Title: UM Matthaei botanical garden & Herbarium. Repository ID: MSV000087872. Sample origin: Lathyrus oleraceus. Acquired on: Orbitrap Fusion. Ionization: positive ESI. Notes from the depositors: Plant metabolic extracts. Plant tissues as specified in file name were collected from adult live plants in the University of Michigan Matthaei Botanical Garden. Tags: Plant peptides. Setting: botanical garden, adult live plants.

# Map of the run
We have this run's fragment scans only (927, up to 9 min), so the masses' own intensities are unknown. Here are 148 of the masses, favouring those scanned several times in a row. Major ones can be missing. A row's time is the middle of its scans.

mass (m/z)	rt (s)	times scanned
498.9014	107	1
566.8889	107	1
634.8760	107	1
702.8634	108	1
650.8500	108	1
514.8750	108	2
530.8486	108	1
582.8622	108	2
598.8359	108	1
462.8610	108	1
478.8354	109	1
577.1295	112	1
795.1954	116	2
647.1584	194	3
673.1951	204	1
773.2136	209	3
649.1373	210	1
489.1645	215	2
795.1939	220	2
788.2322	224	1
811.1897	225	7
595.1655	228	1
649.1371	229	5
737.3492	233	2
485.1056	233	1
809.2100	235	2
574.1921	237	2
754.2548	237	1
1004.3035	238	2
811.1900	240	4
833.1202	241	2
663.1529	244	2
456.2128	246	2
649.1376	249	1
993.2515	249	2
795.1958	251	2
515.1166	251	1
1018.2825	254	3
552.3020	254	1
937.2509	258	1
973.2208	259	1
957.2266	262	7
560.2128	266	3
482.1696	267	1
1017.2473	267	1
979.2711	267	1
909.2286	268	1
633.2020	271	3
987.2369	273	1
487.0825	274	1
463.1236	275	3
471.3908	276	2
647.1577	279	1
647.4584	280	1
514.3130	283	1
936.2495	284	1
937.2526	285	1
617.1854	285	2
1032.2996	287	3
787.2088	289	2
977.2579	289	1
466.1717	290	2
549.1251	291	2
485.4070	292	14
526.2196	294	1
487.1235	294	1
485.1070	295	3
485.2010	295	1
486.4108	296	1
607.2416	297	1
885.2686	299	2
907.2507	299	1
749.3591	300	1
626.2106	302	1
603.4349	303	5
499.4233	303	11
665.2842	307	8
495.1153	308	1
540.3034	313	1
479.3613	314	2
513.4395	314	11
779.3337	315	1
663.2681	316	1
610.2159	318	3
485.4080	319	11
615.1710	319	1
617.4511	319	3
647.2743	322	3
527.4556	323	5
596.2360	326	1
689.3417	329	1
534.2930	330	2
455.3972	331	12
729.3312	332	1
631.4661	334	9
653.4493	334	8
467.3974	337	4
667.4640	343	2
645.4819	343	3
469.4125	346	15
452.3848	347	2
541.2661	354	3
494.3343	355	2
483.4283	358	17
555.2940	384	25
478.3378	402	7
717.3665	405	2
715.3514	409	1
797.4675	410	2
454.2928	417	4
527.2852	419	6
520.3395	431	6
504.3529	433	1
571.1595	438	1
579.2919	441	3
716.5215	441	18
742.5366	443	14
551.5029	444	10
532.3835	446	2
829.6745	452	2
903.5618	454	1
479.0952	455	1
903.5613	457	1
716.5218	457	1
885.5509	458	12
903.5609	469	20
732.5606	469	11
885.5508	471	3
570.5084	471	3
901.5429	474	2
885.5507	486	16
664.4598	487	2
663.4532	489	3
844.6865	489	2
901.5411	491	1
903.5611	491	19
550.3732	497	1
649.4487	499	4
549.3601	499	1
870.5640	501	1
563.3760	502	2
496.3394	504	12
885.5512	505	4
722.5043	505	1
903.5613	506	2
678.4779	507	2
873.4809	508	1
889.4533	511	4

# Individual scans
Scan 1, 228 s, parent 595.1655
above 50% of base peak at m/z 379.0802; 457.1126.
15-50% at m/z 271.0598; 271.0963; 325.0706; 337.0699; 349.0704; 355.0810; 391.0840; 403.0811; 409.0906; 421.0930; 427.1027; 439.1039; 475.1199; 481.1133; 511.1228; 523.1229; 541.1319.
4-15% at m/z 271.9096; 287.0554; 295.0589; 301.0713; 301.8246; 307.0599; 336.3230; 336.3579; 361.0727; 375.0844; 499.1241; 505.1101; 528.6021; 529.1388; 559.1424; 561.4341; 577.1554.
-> Level 3: C27H30O15 | [M+H]+ | Vicenin 2 or isomer | Oc1ccc(-c2cc(=O)c3c(O)c(C4OC(CO)C(O)C(O)C4O)c(O)c(C4OC(CO)C(O)C(O)C4O)c3o2)cc1 Alternative with the same formula: 5,7-dihydroxy-3-(4-hydroxyphenyl)-6,8-bis[3,4,5-trihydroxy-6-(hydroxymethyl)oxan-2-yl]chromen-4-one (O=c1c(-c2ccc(O)cc2)coc2c(C3OC(CO)C(O)C(O)C3O)c(O)c(C3OC(CO)C(O)C(O)C3O)c(O)c12). Class: Flavonoids.
Fragment ions:
m/z 559.1424 C27H27O13+
m/z 541.1319 C27H25O12+
m/z 523.1229 C27H23O11+
m/z 511.1228 C26H23O11+
m/z 499.1241 C25H23O11+
m/z 481.1133 C25H21O10+
m/z 457.1126 C23H21O10+
m/z 427.1027 C22H19O9+
m/z 355.0810 C19H15O7+
m/z 337.0699 C19H13O6+
m/z 325.0706 C18H13O6+
m/z 307.0599 C18H11O5+
m/z 295.0589 C17H11O5+
m/z 287.0554 C15H11O6+

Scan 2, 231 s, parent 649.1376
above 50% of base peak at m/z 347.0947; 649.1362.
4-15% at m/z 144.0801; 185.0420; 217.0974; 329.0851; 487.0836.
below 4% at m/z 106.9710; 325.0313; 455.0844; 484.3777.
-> [M+Na]+ of C27H30O17; probably Quercetin 3-O-sophoroside, O=c1c(OC2OC(CO)C(O)C(O)C2OC2OC(CO)C(O)C(O)C2O)c(-c2ccc(O)c(O)c2)oc2cc(O)cc(O)c12 or a near isomer. Confidence 0.84. Class: Flavonoids.
Fragment ions:
m/z 649.1362 C27H30NaO17+ precursor
m/z 487.0836 C21H20NaO12+
m/z 347.0947 C12H20NaO10+
m/z 329.0851 C12H18NaO9+
m/z 185.0420 C6H10NaO5+

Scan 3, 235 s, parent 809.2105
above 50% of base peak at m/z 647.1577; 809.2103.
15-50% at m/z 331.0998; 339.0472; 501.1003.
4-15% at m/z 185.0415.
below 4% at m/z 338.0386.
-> Tentatively COc1ccc(-c2oc3cc(OC4OC(CO)C(O)C(O)C4O)cc(O)c3c(=O)c2OC2OC(COC3OC(C)C(O)C(O)C3O)C(O)C(O)C2O)cc1O or a related isomer (C34H42O21, [M+Na]+). Confidence 0.52. Class: Flavonoids.
Fragment ions:
m/z 809.2103 C34H42NaO21+ precursor
m/z 647.1577 C28H32NaO16+
m/z 501.1003 C22H22NaO12+
m/z 339.0472 C16H12NaO7+
m/z 331.0998 C12H20NaO9+
m/z 185.0415 C6H10NaO5+
Structure candidates for C34H42O21 [M+Na]+, most likely first:
COc1ccc(-c2oc3cc(OC4OC(CO)C(O)C(O)C4O)cc(O)c3c(=O)c2OC2OC(COC3OC(C)C(O)C(O)C3O)C(O)C(O)C2O)cc1O: 0.25
COc1cc(-c2oc3cc(OC4OC(CO)C(O)C(O)C4O)cc(O)c3c(=O)c2OC2OC(COC3OC(C)C(O)C(O)C3O)C(O)C(O)C2O)ccc1O: 0.15
COc1cc(-c2oc3cc(OC4OC(COC5OC(C)C(O)C(O)C5O)C(O)C(O)C4O)cc(O)c3c(=O)c2OC2OC(CO)C(O)C(O)C2O)ccc1O: 0.11
not listed: 0.49

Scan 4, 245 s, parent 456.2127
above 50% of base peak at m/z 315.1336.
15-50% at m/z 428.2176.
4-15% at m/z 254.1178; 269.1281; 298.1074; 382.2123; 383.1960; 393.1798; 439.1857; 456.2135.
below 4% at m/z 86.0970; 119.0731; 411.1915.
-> Tentatively Renieramide, CC(C)CC1NC(=O)C(N)Cc2ccc(O)c(c2)Oc2ccc(cc2)CC(C(=O)O)NC1=O or a related isomer (C24H29N3O6, [M+H]+). Confidence 0.53.
Fragment ions:
m/z 456.2135 C24H30N3O6+ precursor
m/z 439.1857 C24H27N2O6+
m/z 428.2176 C23H30N3O5+
m/z 393.1798 C23H25N2O4+
m/z 383.1960 C22H27N2O4+
m/z 382.2123 C22H28N3O3+
m/z 315.1336 C17H19N2O4+
m/z 298.1074 C17H16NO4+
m/z 269.1281 C16H17N2O2+
m/z 254.1178 C16H16NO2+

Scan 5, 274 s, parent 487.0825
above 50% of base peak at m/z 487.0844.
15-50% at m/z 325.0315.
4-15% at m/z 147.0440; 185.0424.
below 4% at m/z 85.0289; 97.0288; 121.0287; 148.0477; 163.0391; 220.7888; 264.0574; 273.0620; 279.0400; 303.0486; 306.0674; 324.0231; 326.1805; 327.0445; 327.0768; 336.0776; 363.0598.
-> Tentatively Hyperoside, O=c1c(OC2OC(CO)C(O)C(O)C2O)c(-c2ccc(O)c(O)c2)oc2cc(O)cc(O)c12 or a related isomer (C21H20O12, [M+Na]+). This scan alone may not settle the call. Confidence 0.59.
Fragment ions:
m/z 487.0844 C21H20NaO12+ precursor
m/z 325.0315 C15H10NaO7+
m/z 324.0231 C15H9NaO7+•
m/z 273.0620 C11H13O8+
m/z 185.0424 C6H10NaO5+
m/z 163.0391 C9H7O3+
m/z 147.0440 C9H7O2+
m/z 121.0287 C7H5O2+
m/z 97.0288 C5H5O2+
m/z 85.0289 C4H5O2+
Structure candidates for C21H20O12 [M+Na]+, most likely first:
Hyperoside, O=c1c(OC2OC(CO)C(O)C(O)C2O)c(-c2ccc(O)c(O)c2)oc2cc(O)cc(O)c12: 0.28
O=c1c(OC2OC(CO)C(O)C(O)C2O)c(-c2ccc(O)cc2O)oc2cc(O)cc(O)c12: 0.06
O=c1c(OC2OC(CO)C(O)C(O)C2O)c(-c2cc(O)cc(O)c2)oc2cc(O)cc(O)c12: 0.05
Spiraeoside, O=c1c(O)c(-c2ccc(OC3OC(CO)C(O)C(O)C3O)c(O)c2)oc2cc(O)cc(O)c12: 0.03
Isoquercitroside, O=c1c(OC2OC(C(O)CO)C(O)C2O)c(-c2ccc(O)c(O)c2)oc2cc(O)cc(O)c12: 0.03
not listed: 0.55

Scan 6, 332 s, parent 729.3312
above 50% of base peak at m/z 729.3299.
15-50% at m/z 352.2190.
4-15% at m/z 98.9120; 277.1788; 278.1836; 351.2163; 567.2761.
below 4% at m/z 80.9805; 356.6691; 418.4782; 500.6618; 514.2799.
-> Tentatively the lipid MGDG 24:4;O6 (C33H54O16, [M+Na]+). Another ion of the same compound would help confirm this. Confidence 0.51.
Fragment ions:
m/z 729.3299 C33H54NaO16+ precursor
m/z 567.2761 C27H44NaO11+
m/z 514.2799 C26H42O10+•
m/z 352.2190 C27H28+•

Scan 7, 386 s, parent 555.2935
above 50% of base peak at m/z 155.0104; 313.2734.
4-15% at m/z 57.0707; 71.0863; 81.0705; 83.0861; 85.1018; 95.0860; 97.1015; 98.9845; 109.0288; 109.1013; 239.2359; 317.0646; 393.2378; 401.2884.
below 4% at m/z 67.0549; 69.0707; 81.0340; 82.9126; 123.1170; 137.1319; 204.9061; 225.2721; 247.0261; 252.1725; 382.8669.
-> Tentatively the lipid LPI 16:0 (C25H49O12P, [M+H-H2O]+). Confidence 0.68.
Fragment ions:
m/z 401.2884 C22H41O6+
m/z 317.0646 C9H18O10P+
m/z 313.2734 C19H37O3+
m/z 155.0104 C3H8O5P+
m/z 109.1013 C8H13+
m/z 109.0288 C6H5O2+
m/z 98.9845 H4O4P+
m/z 97.1015 C7H13+
m/z 95.0860 C7H11+
m/z 85.1018 C6H13+
m/z 83.0861 C6H11+
m/z 81.0705 C6H9+
m/z 71.0863 C5H11+
m/z 57.0707 C4H9+

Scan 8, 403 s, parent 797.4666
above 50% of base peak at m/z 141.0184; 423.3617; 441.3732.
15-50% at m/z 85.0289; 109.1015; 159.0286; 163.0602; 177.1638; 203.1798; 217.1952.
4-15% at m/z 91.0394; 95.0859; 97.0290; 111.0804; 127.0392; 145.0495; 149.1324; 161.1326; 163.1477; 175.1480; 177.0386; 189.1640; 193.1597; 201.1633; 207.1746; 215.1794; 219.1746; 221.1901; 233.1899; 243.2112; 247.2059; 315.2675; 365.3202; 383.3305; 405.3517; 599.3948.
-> Tentatively Soyasaponin III, CC1(C)CC(O)C2(C)CCC3(C)C(=CCC4C5(C)CCC(OC6OC(C(=O)O)C(O)C(O)C6OC6OC(CO)C(O)C(O)C6O)C(C)(CO)C5CCC43C)C2C1 or a related isomer (C42H68O14, [M+H]+). Confidence 0.66. Class: Prenol lipids.
Fragment ions:
m/z 599.3948 C36H55O7+
m/z 441.3732 C30H49O2+
m/z 423.3617 C30H47O+
m/z 405.3517 C30H45+
m/z 383.3305 C27H43O+
m/z 365.3202 C27H41+
m/z 315.2675 C22H35O+
m/z 247.2059 C17H27O+
m/z 243.2112 C18H27+
m/z 233.1899 C16H25O+
m/z 221.1901 C15H25O+
m/z 219.1746 C15H23O+
m/z 217.1952 C16H25+
m/z 215.1794 C16H23+
m/z 207.1746 C14H23O+
m/z 203.1798 C15H23+
m/z 201.1633 C15H21+
m/z 193.1597 C13H21O+
m/z 189.1640 C14H21+
m/z 177.1638 C13H21+
m/z 177.0386 C6H9O6+
m/z 175.1480 C13H19+
m/z 163.1477 C12H19+
m/z 163.0602 C6H11O5+
m/z 161.1326 C12H17+
m/z 159.0286 C6H7O5+
m/z 149.1324 C11H17+
m/z 145.0495 C6H9O4+
m/z 141.0184 C6H5O4+
m/z 127.0392 C6H7O3+
m/z 111.0804 C7H11O+
m/z 109.1015 C8H13+
m/z 97.0290 C5H5O2+
m/z 95.0859 C7H11+
m/z 91.0394 C3H7O3+
m/z 85.0289 C4H5O2+

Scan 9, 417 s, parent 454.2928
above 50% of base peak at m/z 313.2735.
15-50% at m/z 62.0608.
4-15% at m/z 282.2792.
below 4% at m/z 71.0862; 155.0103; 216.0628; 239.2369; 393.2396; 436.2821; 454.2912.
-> Level 3: LPE 16:0 | C21H44NO7P | [M+H]+. Branching and the place of the chain on the backbone are not determined.
Fragment ions:
m/z 454.2912 C21H45NO7P+ precursor
m/z 313.2735 C19H37O3+
m/z 282.2792 C18H36NO+
m/z 62.0608 C2H8NO+

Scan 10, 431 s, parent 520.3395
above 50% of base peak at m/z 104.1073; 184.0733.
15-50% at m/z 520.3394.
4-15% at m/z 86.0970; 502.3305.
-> Level 3: LPC 18:2 | C26H50NO7P | [M+H]+.
Fragment ions:
m/z 520.3394 C26H51NO7P+ precursor
m/z 502.3305 C26H49NO6P+
m/z 184.0733 C5H15NO4P+
m/z 104.1073 C5H14NO+
m/z 86.0970 C5H12N+

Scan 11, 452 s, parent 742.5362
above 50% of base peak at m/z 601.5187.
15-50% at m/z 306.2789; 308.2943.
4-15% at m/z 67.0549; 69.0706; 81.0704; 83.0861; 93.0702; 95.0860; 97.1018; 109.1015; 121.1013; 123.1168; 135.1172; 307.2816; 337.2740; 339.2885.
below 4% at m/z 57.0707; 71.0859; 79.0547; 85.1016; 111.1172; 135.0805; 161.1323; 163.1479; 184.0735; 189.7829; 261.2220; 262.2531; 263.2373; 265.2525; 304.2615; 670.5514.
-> Lipid: PE 36:3 (C41H76NO8P, [M+H]+).
Fragment ions:
m/z 601.5187 C39H69O4+
m/z 339.2885 C21H39O3+
m/z 337.2740 C21H37O3+
m/z 308.2943 C20H38NO+
m/z 306.2789 C20H36NO+
m/z 135.1172 C10H15+
m/z 123.1168 C9H15+
m/z 121.1013 C9H13+
m/z 109.1015 C8H13+
m/z 97.1018 C7H13+
m/z 95.0860 C7H11+
m/z 93.0702 C7H9+
m/z 83.0861 C6H11+
m/z 81.0704 C6H9+
m/z 69.0706 C5H9+
m/z 67.0549 C5H7+

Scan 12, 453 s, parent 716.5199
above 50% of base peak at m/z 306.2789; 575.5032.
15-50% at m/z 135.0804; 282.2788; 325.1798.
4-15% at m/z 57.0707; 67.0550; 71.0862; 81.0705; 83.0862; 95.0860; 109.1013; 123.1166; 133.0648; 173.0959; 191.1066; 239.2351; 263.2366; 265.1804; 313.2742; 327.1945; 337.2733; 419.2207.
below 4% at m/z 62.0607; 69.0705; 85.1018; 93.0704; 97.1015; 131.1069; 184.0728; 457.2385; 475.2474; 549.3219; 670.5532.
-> [M+H]+ of PE 34:2, C39H74NO8P (rule-based lipid annotation).
Fragment ions:
m/z 575.5032 C37H67O4+
m/z 419.2207 C20H36O7P+
m/z 337.2733 C21H37O3+
m/z 325.1798 C21H25O3+
m/z 313.2742 C19H37O3+
m/z 306.2789 C20H36NO+
m/z 282.2788 C18H36NO+
m/z 265.1804 C16H25O3+
m/z 263.2366 C18H31O+
m/z 191.1066 C12H15O2+
m/z 173.0959 C12H13O+
m/z 135.0804 C9H11O+
m/z 133.0648 C9H9O+
m/z 123.1166 C9H15+
m/z 109.1013 C8H13+
m/z 95.0860 C7H11+
m/z 83.0862 C6H11+
m/z 81.0705 C6H9+
m/z 71.0862 C5H11+
m/z 67.0550 C5H7+
m/z 57.0707 C4H9+

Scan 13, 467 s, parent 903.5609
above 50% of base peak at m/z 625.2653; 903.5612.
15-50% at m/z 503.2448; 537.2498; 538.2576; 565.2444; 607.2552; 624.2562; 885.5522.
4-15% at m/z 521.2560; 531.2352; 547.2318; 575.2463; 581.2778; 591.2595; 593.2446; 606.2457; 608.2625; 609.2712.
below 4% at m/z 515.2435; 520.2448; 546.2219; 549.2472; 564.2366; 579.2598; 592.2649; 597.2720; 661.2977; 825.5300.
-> Tentatively C=Cc1c(C)c2cc3nc(c4c5nc(cc6[nH]c(cc1[nH]2)c(C)c6CC)C(C)=C5C(=O)OC4(O)C(=O)OC)C(CCC(=O)OCC=C(C)CCCC(C)CCCC(C)CCCC(C)C)C3C or a related isomer (C55H74N4O7, [M+H]+). Confidence 0.62. Class: Tetrapyrroles and derivatives.
Fragment ions:
m/z 903.5612 C55H75N4O7+ precursor
m/z 885.5522 C55H73N4O6+
m/z 625.2653 C35H37N4O7+
m/z 624.2562 C35H36N4O7+•
m/z 609.2712 C35H37N4O6+
m/z 608.2625 C37H38NO7+
m/z 607.2552 C35H35N4O6+
m/z 606.2457 C35H34N4O6+•
m/z 591.2595 C35H35N4O5+
m/z 581.2778 C34H37N4O5+
m/z 575.2463 C37H35O6+
m/z 565.2444 C33H33N4O5+
m/z 537.2498 C32H33N4O4+

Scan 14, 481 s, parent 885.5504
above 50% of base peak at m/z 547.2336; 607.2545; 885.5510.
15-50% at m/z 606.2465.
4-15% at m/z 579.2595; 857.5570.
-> Tentatively Pheophytin-b, C=Cc1c(C)c2cc3nc(c4c5[nH]c(cc6nc(cc1[nH]2)C(C=O)=C6CC)c(C)c5C(=O)C4C(=O)OC)C(CCC(=O)OCC=C(C)CCCC(C)CCCC(C)CCCC(C)C)C3C or a related isomer (C55H72N4O6, [M+H]+). Confidence 0.67. Class: Tetrapyrroles and derivatives.
Fragment ions:
m/z 885.5510 C55H73N4O6+ precursor
m/z 857.5570 C54H73N4O5+
m/z 607.2545 C35H35N4O6+
m/z 606.2465 C35H34N4O6+•
m/z 579.2595 C34H35N4O5+
m/z 547.2336 C33H31N4O4+

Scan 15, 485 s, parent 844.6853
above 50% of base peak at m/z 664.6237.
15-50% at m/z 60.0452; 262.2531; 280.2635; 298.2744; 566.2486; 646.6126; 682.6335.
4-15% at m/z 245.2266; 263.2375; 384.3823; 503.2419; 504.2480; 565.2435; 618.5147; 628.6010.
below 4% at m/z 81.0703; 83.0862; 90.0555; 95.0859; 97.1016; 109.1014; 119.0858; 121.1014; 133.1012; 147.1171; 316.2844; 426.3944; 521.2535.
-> Tentatively the lipid HexCer 42:1;O4 (C48H93NO10, [M+H]+). Confidence 0.61.
Fragment ions:
m/z 682.6335 C42H84NO5+
m/z 664.6237 C42H82NO4+
m/z 646.6126 C42H80NO3+
m/z 384.3823 C24H50NO2+
m/z 298.2744 C18H36NO2+
m/z 280.2635 C18H34NO+
m/z 263.2375 C18H31O+
m/z 262.2531 C18H32N+
m/z 245.2266 C18H29+
m/z 60.0452 C2H6NO+

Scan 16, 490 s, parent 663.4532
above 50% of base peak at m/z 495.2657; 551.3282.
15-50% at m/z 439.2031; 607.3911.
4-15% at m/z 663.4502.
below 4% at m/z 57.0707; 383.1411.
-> Level 2: Tris(2,4-di-tert-butylphenyl)phosphate | C42H63O4P | [M+H]+ | CC(C)(C)c1ccc(OP(=O)(Oc2ccc(C(C)(C)C)cc2C(C)(C)C)Oc2ccc(C(C)(C)C)cc2C(C)(C)C)c(C(C)(C)C)c1 Isomers are not excluded.
Fragment ions:
m/z 663.4502 C42H64O4P+ precursor
m/z 607.3911 C38H56O4P+
m/z 551.3282 C34H48O4P+
m/z 495.2657 C30H40O4P+
m/z 439.2031 C26H32O4P+
m/z 383.1411 C22H24O4P+

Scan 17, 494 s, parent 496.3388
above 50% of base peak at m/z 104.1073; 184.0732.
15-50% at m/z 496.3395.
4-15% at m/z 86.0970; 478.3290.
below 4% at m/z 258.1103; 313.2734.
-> lysophosphatidylcholine; LPC 16:0; C24H50NO7P; [M+H]+. Branching and the place of the chain on the backbone are not determined.
Fragment ions:
m/z 496.3395 C24H51NO7P+ precursor
m/z 478.3290 C24H49NO6P+
m/z 184.0732 C5H15NO4P+
m/z 104.1073 C5H14NO+
m/z 86.0970 C5H12N+

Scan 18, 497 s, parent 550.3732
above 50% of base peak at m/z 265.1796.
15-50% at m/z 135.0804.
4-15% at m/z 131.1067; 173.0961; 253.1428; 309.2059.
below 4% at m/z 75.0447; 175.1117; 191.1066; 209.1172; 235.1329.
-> Tentatively CCCCOCCOCC(O)COc1ccc(C(C)(C)c2ccc(OCC(O)COCCCC)cc2)cc1 (C31H48O7, [M+NH4]+). Confidence 0.65.
Fragment ions:
m/z 309.2059 C18H29O4+
m/z 265.1796 C16H25O3+
m/z 253.1428 C14H21O4+
m/z 173.0961 C12H13O+
m/z 135.0804 C9H11O+
m/z 131.1067 C7H15O2+
Structure candidates for C31H48O7 [M+NH4]+, most likely first:
CCCCOCCOCC(O)COc1ccc(C(C)(C)c2ccc(OCC(O)COCCCC)cc2)cc1: 0.65
CC(C)COCCOCC(O)COc1ccc(C(C)(C)c2ccc(OCC(O)COCC(C)C)cc2)cc1 (in silico): 0.03
not listed: 0.32

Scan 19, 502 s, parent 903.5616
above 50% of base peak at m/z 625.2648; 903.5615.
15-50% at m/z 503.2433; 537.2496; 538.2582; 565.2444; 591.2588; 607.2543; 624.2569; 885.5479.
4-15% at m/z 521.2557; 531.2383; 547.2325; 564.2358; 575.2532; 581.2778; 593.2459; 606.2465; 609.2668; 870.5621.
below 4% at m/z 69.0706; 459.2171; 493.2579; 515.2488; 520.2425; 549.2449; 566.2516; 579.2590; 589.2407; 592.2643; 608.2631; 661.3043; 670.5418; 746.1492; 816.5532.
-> Tentatively C=Cc1c(C)c2cc3nc(c4c5nc(cc6[nH]c(cc1[nH]2)c(C)c6CC)C(C)=C5C(=O)OC4(O)C(=O)OC)C(CCC(=O)OCC=C(C)CCCC(C)CCCC(C)CCCC(C)C)C3C or a related isomer (C55H74N4O7, [M+H]+). Confidence 0.62. Class: Tetrapyrroles and derivatives.
Fragment ions:
m/z 903.5615 C55H75N4O7+ precursor
m/z 625.2648 C35H37N4O7+
m/z 624.2569 C35H36N4O7+•
m/z 607.2543 C35H35N4O6+
m/z 606.2465 C37H36NO7+
m/z 591.2588 C35H35N4O5+
m/z 581.2778 C34H37N4O5+
m/z 565.2444 C33H33N4O5+
m/z 564.2358 C35H34NO6+
m/z 547.2325 C33H31N4O4+
m/z 538.2582 C34H36NO5+
m/z 537.2496 C32H33N4O4+

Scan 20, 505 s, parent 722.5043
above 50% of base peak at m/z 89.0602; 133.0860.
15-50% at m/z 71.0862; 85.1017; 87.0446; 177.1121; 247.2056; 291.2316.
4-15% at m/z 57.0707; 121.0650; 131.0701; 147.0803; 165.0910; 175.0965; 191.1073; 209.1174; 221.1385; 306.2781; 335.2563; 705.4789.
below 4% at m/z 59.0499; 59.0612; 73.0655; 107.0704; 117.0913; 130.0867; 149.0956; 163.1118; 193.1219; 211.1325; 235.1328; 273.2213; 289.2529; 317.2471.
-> Tentatively CCCCCCCCCc1ccc(OCCOCCOCCOCCOCCOCCOCCOCCOCCOCCOCCO)cc1 or a related isomer (C37H68O12, [M+NH4]+). Confidence 0.52.
Fragment ions:
m/z 705.4789 C37H69O12+
m/z 306.2781 C20H36NO+
m/z 291.2316 C19H31O2+
m/z 247.2056 C17H27O+
m/z 221.1385 C10H21O5+
m/z 209.1174 C12H17O3+
m/z 191.1073 C12H15O2+
m/z 177.1121 C8H17O4+
m/z 175.0965 C8H15O4+
m/z 165.0910 C10H13O2+
m/z 147.0803 C10H11O+
m/z 133.0860 C6H13O3+
m/z 131.0701 C6H11O3+
m/z 121.0650 C8H9O+
m/z 89.0602 C4H9O2+
m/z 87.0446 C4H7O2+
m/z 85.1017 C6H13+
m/z 71.0862 C5H11+
m/z 57.0707 C4H9+
Structure candidates for C37H68O12 [M+NH4]+, most likely first:
CCCCCCCCCc1ccc(OCCOCCOCCOCCOCCOCCOCCOCCOCCOCCOCCO)cc1: 0.37
CCCCCCC(C)(C)c1ccc(OCCOCCOCCOCCOCCOCCOCCOCCOCCOCCOCCO)cc1: 0.11
CCC(C)CCC(CC)c1ccc(OCCOCCOCCOCCOCCOCCOCCOCCOCCOCCOCCO)cc1: 0.06
not listed: 0.46

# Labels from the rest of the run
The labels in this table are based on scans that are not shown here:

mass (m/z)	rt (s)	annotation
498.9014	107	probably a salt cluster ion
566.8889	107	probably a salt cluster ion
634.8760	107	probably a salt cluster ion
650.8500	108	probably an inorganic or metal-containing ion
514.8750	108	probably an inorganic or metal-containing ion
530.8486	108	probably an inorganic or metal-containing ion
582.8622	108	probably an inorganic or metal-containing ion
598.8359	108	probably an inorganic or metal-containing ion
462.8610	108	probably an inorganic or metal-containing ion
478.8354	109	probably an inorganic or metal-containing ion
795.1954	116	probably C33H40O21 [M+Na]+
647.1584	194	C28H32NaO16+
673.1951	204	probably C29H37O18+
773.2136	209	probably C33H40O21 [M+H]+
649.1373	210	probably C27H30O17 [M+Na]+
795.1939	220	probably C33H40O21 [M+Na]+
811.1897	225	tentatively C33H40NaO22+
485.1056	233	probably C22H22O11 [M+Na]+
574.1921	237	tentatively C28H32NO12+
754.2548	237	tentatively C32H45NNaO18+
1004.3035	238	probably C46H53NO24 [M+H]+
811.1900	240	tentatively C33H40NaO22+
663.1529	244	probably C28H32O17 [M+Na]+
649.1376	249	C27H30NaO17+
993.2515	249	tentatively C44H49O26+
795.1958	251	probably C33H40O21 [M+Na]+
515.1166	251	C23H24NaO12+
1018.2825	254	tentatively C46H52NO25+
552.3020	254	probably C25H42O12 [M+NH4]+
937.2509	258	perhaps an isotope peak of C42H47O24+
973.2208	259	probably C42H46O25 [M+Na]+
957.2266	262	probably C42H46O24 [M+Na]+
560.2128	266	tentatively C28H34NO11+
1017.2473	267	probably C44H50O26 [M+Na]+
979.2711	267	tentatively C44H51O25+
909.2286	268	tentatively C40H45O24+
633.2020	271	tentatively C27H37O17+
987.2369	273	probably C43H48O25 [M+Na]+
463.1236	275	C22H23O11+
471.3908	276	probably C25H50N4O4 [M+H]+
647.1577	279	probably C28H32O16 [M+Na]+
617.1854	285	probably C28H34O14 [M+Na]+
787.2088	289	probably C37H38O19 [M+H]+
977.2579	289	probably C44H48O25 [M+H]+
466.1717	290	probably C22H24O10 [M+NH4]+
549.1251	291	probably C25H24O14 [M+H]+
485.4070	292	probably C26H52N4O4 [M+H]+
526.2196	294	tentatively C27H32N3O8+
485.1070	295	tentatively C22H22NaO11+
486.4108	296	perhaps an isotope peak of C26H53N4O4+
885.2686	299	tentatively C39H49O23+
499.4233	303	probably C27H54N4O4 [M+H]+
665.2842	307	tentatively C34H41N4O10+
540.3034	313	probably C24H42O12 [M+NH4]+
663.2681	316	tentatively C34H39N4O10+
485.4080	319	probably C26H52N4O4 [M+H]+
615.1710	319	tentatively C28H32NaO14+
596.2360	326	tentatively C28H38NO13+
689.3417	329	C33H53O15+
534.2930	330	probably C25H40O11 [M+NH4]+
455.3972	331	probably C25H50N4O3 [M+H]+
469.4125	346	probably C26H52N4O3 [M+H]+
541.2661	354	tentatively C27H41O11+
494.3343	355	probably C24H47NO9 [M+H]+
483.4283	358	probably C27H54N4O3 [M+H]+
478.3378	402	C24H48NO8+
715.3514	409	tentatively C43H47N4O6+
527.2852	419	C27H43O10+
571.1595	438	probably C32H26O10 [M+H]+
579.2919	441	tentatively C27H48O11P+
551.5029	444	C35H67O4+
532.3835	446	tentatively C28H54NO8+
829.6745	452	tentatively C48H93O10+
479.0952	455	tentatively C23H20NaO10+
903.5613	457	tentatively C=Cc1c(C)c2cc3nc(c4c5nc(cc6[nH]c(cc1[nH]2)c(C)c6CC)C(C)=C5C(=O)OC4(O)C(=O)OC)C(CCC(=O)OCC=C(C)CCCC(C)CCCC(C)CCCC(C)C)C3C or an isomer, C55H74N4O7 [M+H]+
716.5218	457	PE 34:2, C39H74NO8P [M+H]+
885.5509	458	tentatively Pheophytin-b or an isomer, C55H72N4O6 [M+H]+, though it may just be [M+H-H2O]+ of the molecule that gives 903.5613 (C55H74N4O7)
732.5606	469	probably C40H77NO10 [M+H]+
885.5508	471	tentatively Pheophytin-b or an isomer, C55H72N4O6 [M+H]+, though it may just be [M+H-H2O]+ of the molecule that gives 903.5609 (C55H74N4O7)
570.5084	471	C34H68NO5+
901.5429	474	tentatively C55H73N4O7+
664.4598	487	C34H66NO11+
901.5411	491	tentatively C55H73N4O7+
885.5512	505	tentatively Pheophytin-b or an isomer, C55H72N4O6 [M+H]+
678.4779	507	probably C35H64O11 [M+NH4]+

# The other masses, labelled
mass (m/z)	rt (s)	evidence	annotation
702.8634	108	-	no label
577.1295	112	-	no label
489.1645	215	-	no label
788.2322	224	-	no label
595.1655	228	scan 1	tentatively Vicenin 2 or an isomer, C27H30O15 [M+H]+
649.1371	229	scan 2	likely Quercetin 3-O-sophoroside or an isomer, C27H30O17 [M+Na]+
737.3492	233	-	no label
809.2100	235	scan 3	tentatively COc1ccc(-c2oc3cc(OC4OC(CO)C(O)C(O)C4O)cc(O)c3c(=O)c2OC2OC(COC3OC(C)C(O)C(O)C3O)C(O)C(O)C2O)cc1O or an isomer, C34H42O21 [M+Na]+
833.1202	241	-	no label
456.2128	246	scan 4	tentatively Renieramide or an isomer, C24H29N3O6 [M+H]+
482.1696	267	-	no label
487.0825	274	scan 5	tentatively Hyperoside or an isomer, C21H20O12 [M+Na]+
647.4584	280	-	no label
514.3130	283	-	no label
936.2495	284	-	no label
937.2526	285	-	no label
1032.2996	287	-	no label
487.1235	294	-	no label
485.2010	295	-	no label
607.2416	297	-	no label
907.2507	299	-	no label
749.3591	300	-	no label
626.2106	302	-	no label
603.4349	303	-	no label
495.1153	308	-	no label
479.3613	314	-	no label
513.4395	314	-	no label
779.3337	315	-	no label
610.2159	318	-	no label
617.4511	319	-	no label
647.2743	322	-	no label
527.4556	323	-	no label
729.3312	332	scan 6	tentatively MGDG 24:4;O6, C33H54O16 [M+Na]+
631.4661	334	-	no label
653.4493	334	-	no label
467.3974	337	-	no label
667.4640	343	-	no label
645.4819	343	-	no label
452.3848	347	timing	probably [M+H-NH3]+ of the molecule that gives 469.4125 (C26H52N4O3)
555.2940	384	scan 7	tentatively LPI 16:0, C25H49O12P [M+H-H2O]+
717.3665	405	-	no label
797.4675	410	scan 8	tentatively Soyasaponin III or an isomer, C42H68O14 [M+H]+
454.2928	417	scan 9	LPE 16:0, C21H44NO7P [M+H]+
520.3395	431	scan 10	LPC 18:2, C26H50NO7P [M+H]+
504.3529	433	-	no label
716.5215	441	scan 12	PE 34:2, C39H74NO8P [M+H]+
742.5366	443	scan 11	PE 36:3, C41H76NO8P [M+H]+
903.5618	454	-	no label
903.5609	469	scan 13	tentatively C=Cc1c(C)c2cc3nc(c4c5nc(cc6[nH]c(cc1[nH]2)c(C)c6CC)C(C)=C5C(=O)OC4(O)C(=O)OC)C(CCC(=O)OCC=C(C)CCCC(C)CCCC(C)CCCC(C)C)C3C or an isomer, C55H74N4O7 [M+H]+
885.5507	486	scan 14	tentatively Pheophytin-b or an isomer, C55H72N4O6 [M+H]+
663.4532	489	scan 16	putatively Tris(2,4-di-tert-butylphenyl)phosphate, C42H63O4P [M+H]+, usually a lab contaminant
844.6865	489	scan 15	tentatively HexCer 42:1;O4, C48H93NO10 [M+H]+
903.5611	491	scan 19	tentatively C=Cc1c(C)c2cc3nc(c4c5nc(cc6[nH]c(cc1[nH]2)c(C)c6CC)C(C)=C5C(=O)OC4(O)C(=O)OC)C(CCC(=O)OCC=C(C)CCCC(C)CCCC(C)CCCC(C)C)C3C or an isomer, C55H74N4O7 [M+H]+
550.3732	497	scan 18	tentatively CCCCOCCOCC(O)COc1ccc(C(C)(C)c2ccc(OCC(O)COCCCC)cc2)cc1, C31H48O7 [M+NH4]+, usually a lab contaminant
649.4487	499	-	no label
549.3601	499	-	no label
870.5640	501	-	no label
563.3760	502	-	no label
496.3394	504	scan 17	LPC 16:0, C24H50NO7P [M+H]+
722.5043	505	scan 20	tentatively CCCCCCCCCc1ccc(OCCOCCOCCOCCOCCOCCOCCOCCOCCOCCOCCO)cc1 or an isomer, C37H68O12 [M+NH4]+, usually a lab contaminant
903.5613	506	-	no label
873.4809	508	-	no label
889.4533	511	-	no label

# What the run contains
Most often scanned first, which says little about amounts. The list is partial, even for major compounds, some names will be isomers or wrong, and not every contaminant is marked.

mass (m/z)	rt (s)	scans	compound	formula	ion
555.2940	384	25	tentatively LPI 16:0	C25H49O12P	[M+H-H2O]+
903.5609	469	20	tentatively C=Cc1c(C)c2cc3nc(c4c5nc(cc6[nH]c(cc1[nH]2)c(C)c6CC)C(C)=C5C(=O)OC4(O)C(=O)OC)C(CCC(=O)OCC=C(C)CCCC(C)CCCC(C)CCCC(C)C)C3C or an isomer	C55H74N4O7	[M+H]+
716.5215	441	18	PE 34:2	C39H74NO8P	[M+H]+
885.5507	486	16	tentatively Pheophytin-b or an isomer	C55H72N4O6	[M+H]+
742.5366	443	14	PE 36:3	C41H76NO8P	[M+H]+
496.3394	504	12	LPC 16:0	C24H50NO7P	[M+H]+
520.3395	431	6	LPC 18:2	C26H50NO7P	[M+H]+
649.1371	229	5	likely Quercetin 3-O-sophoroside or an isomer	C27H30O17	[M+Na]+
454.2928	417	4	LPE 16:0	C21H44NO7P	[M+H]+
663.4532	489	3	putatively Tris(2,4-di-tert-butylphenyl)phosphate, usually a lab contaminant	C42H63O4P	[M+H]+
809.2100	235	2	tentatively COc1ccc(-c2oc3cc(OC4OC(CO)C(O)C(O)C4O)cc(O)c3c(=O)c2OC2OC(COC3OC(C)C(O)C(O)C3O)C(O)C(O)C2O)cc1O or an isomer	C34H42O21	[M+Na]+
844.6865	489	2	tentatively HexCer 42:1;O4	C48H93NO10	[M+H]+
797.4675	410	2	tentatively Soyasaponin III or an isomer	C42H68O14	[M+H]+
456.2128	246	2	tentatively Renieramide or an isomer	C24H29N3O6	[M+H]+
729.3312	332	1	tentatively MGDG 24:4;O6	C33H54O16	[M+Na]+
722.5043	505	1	tentatively CCCCCCCCCc1ccc(OCCOCCOCCOCCOCCOCCOCCOCCOCCOCCOCCO)cc1 or an isomer, usually a lab contaminant	C37H68O12	[M+NH4]+
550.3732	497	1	tentatively CCCCOCCOCC(O)COc1ccc(C(C)(C)c2ccc(OCC(O)COCCCC)cc2)cc1, usually a lab contaminant	C31H48O7	[M+NH4]+
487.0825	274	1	tentatively Hyperoside or an isomer	C21H20O12	[M+Na]+
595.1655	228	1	tentatively Vicenin 2 or an isomer	C27H30O15	[M+H]+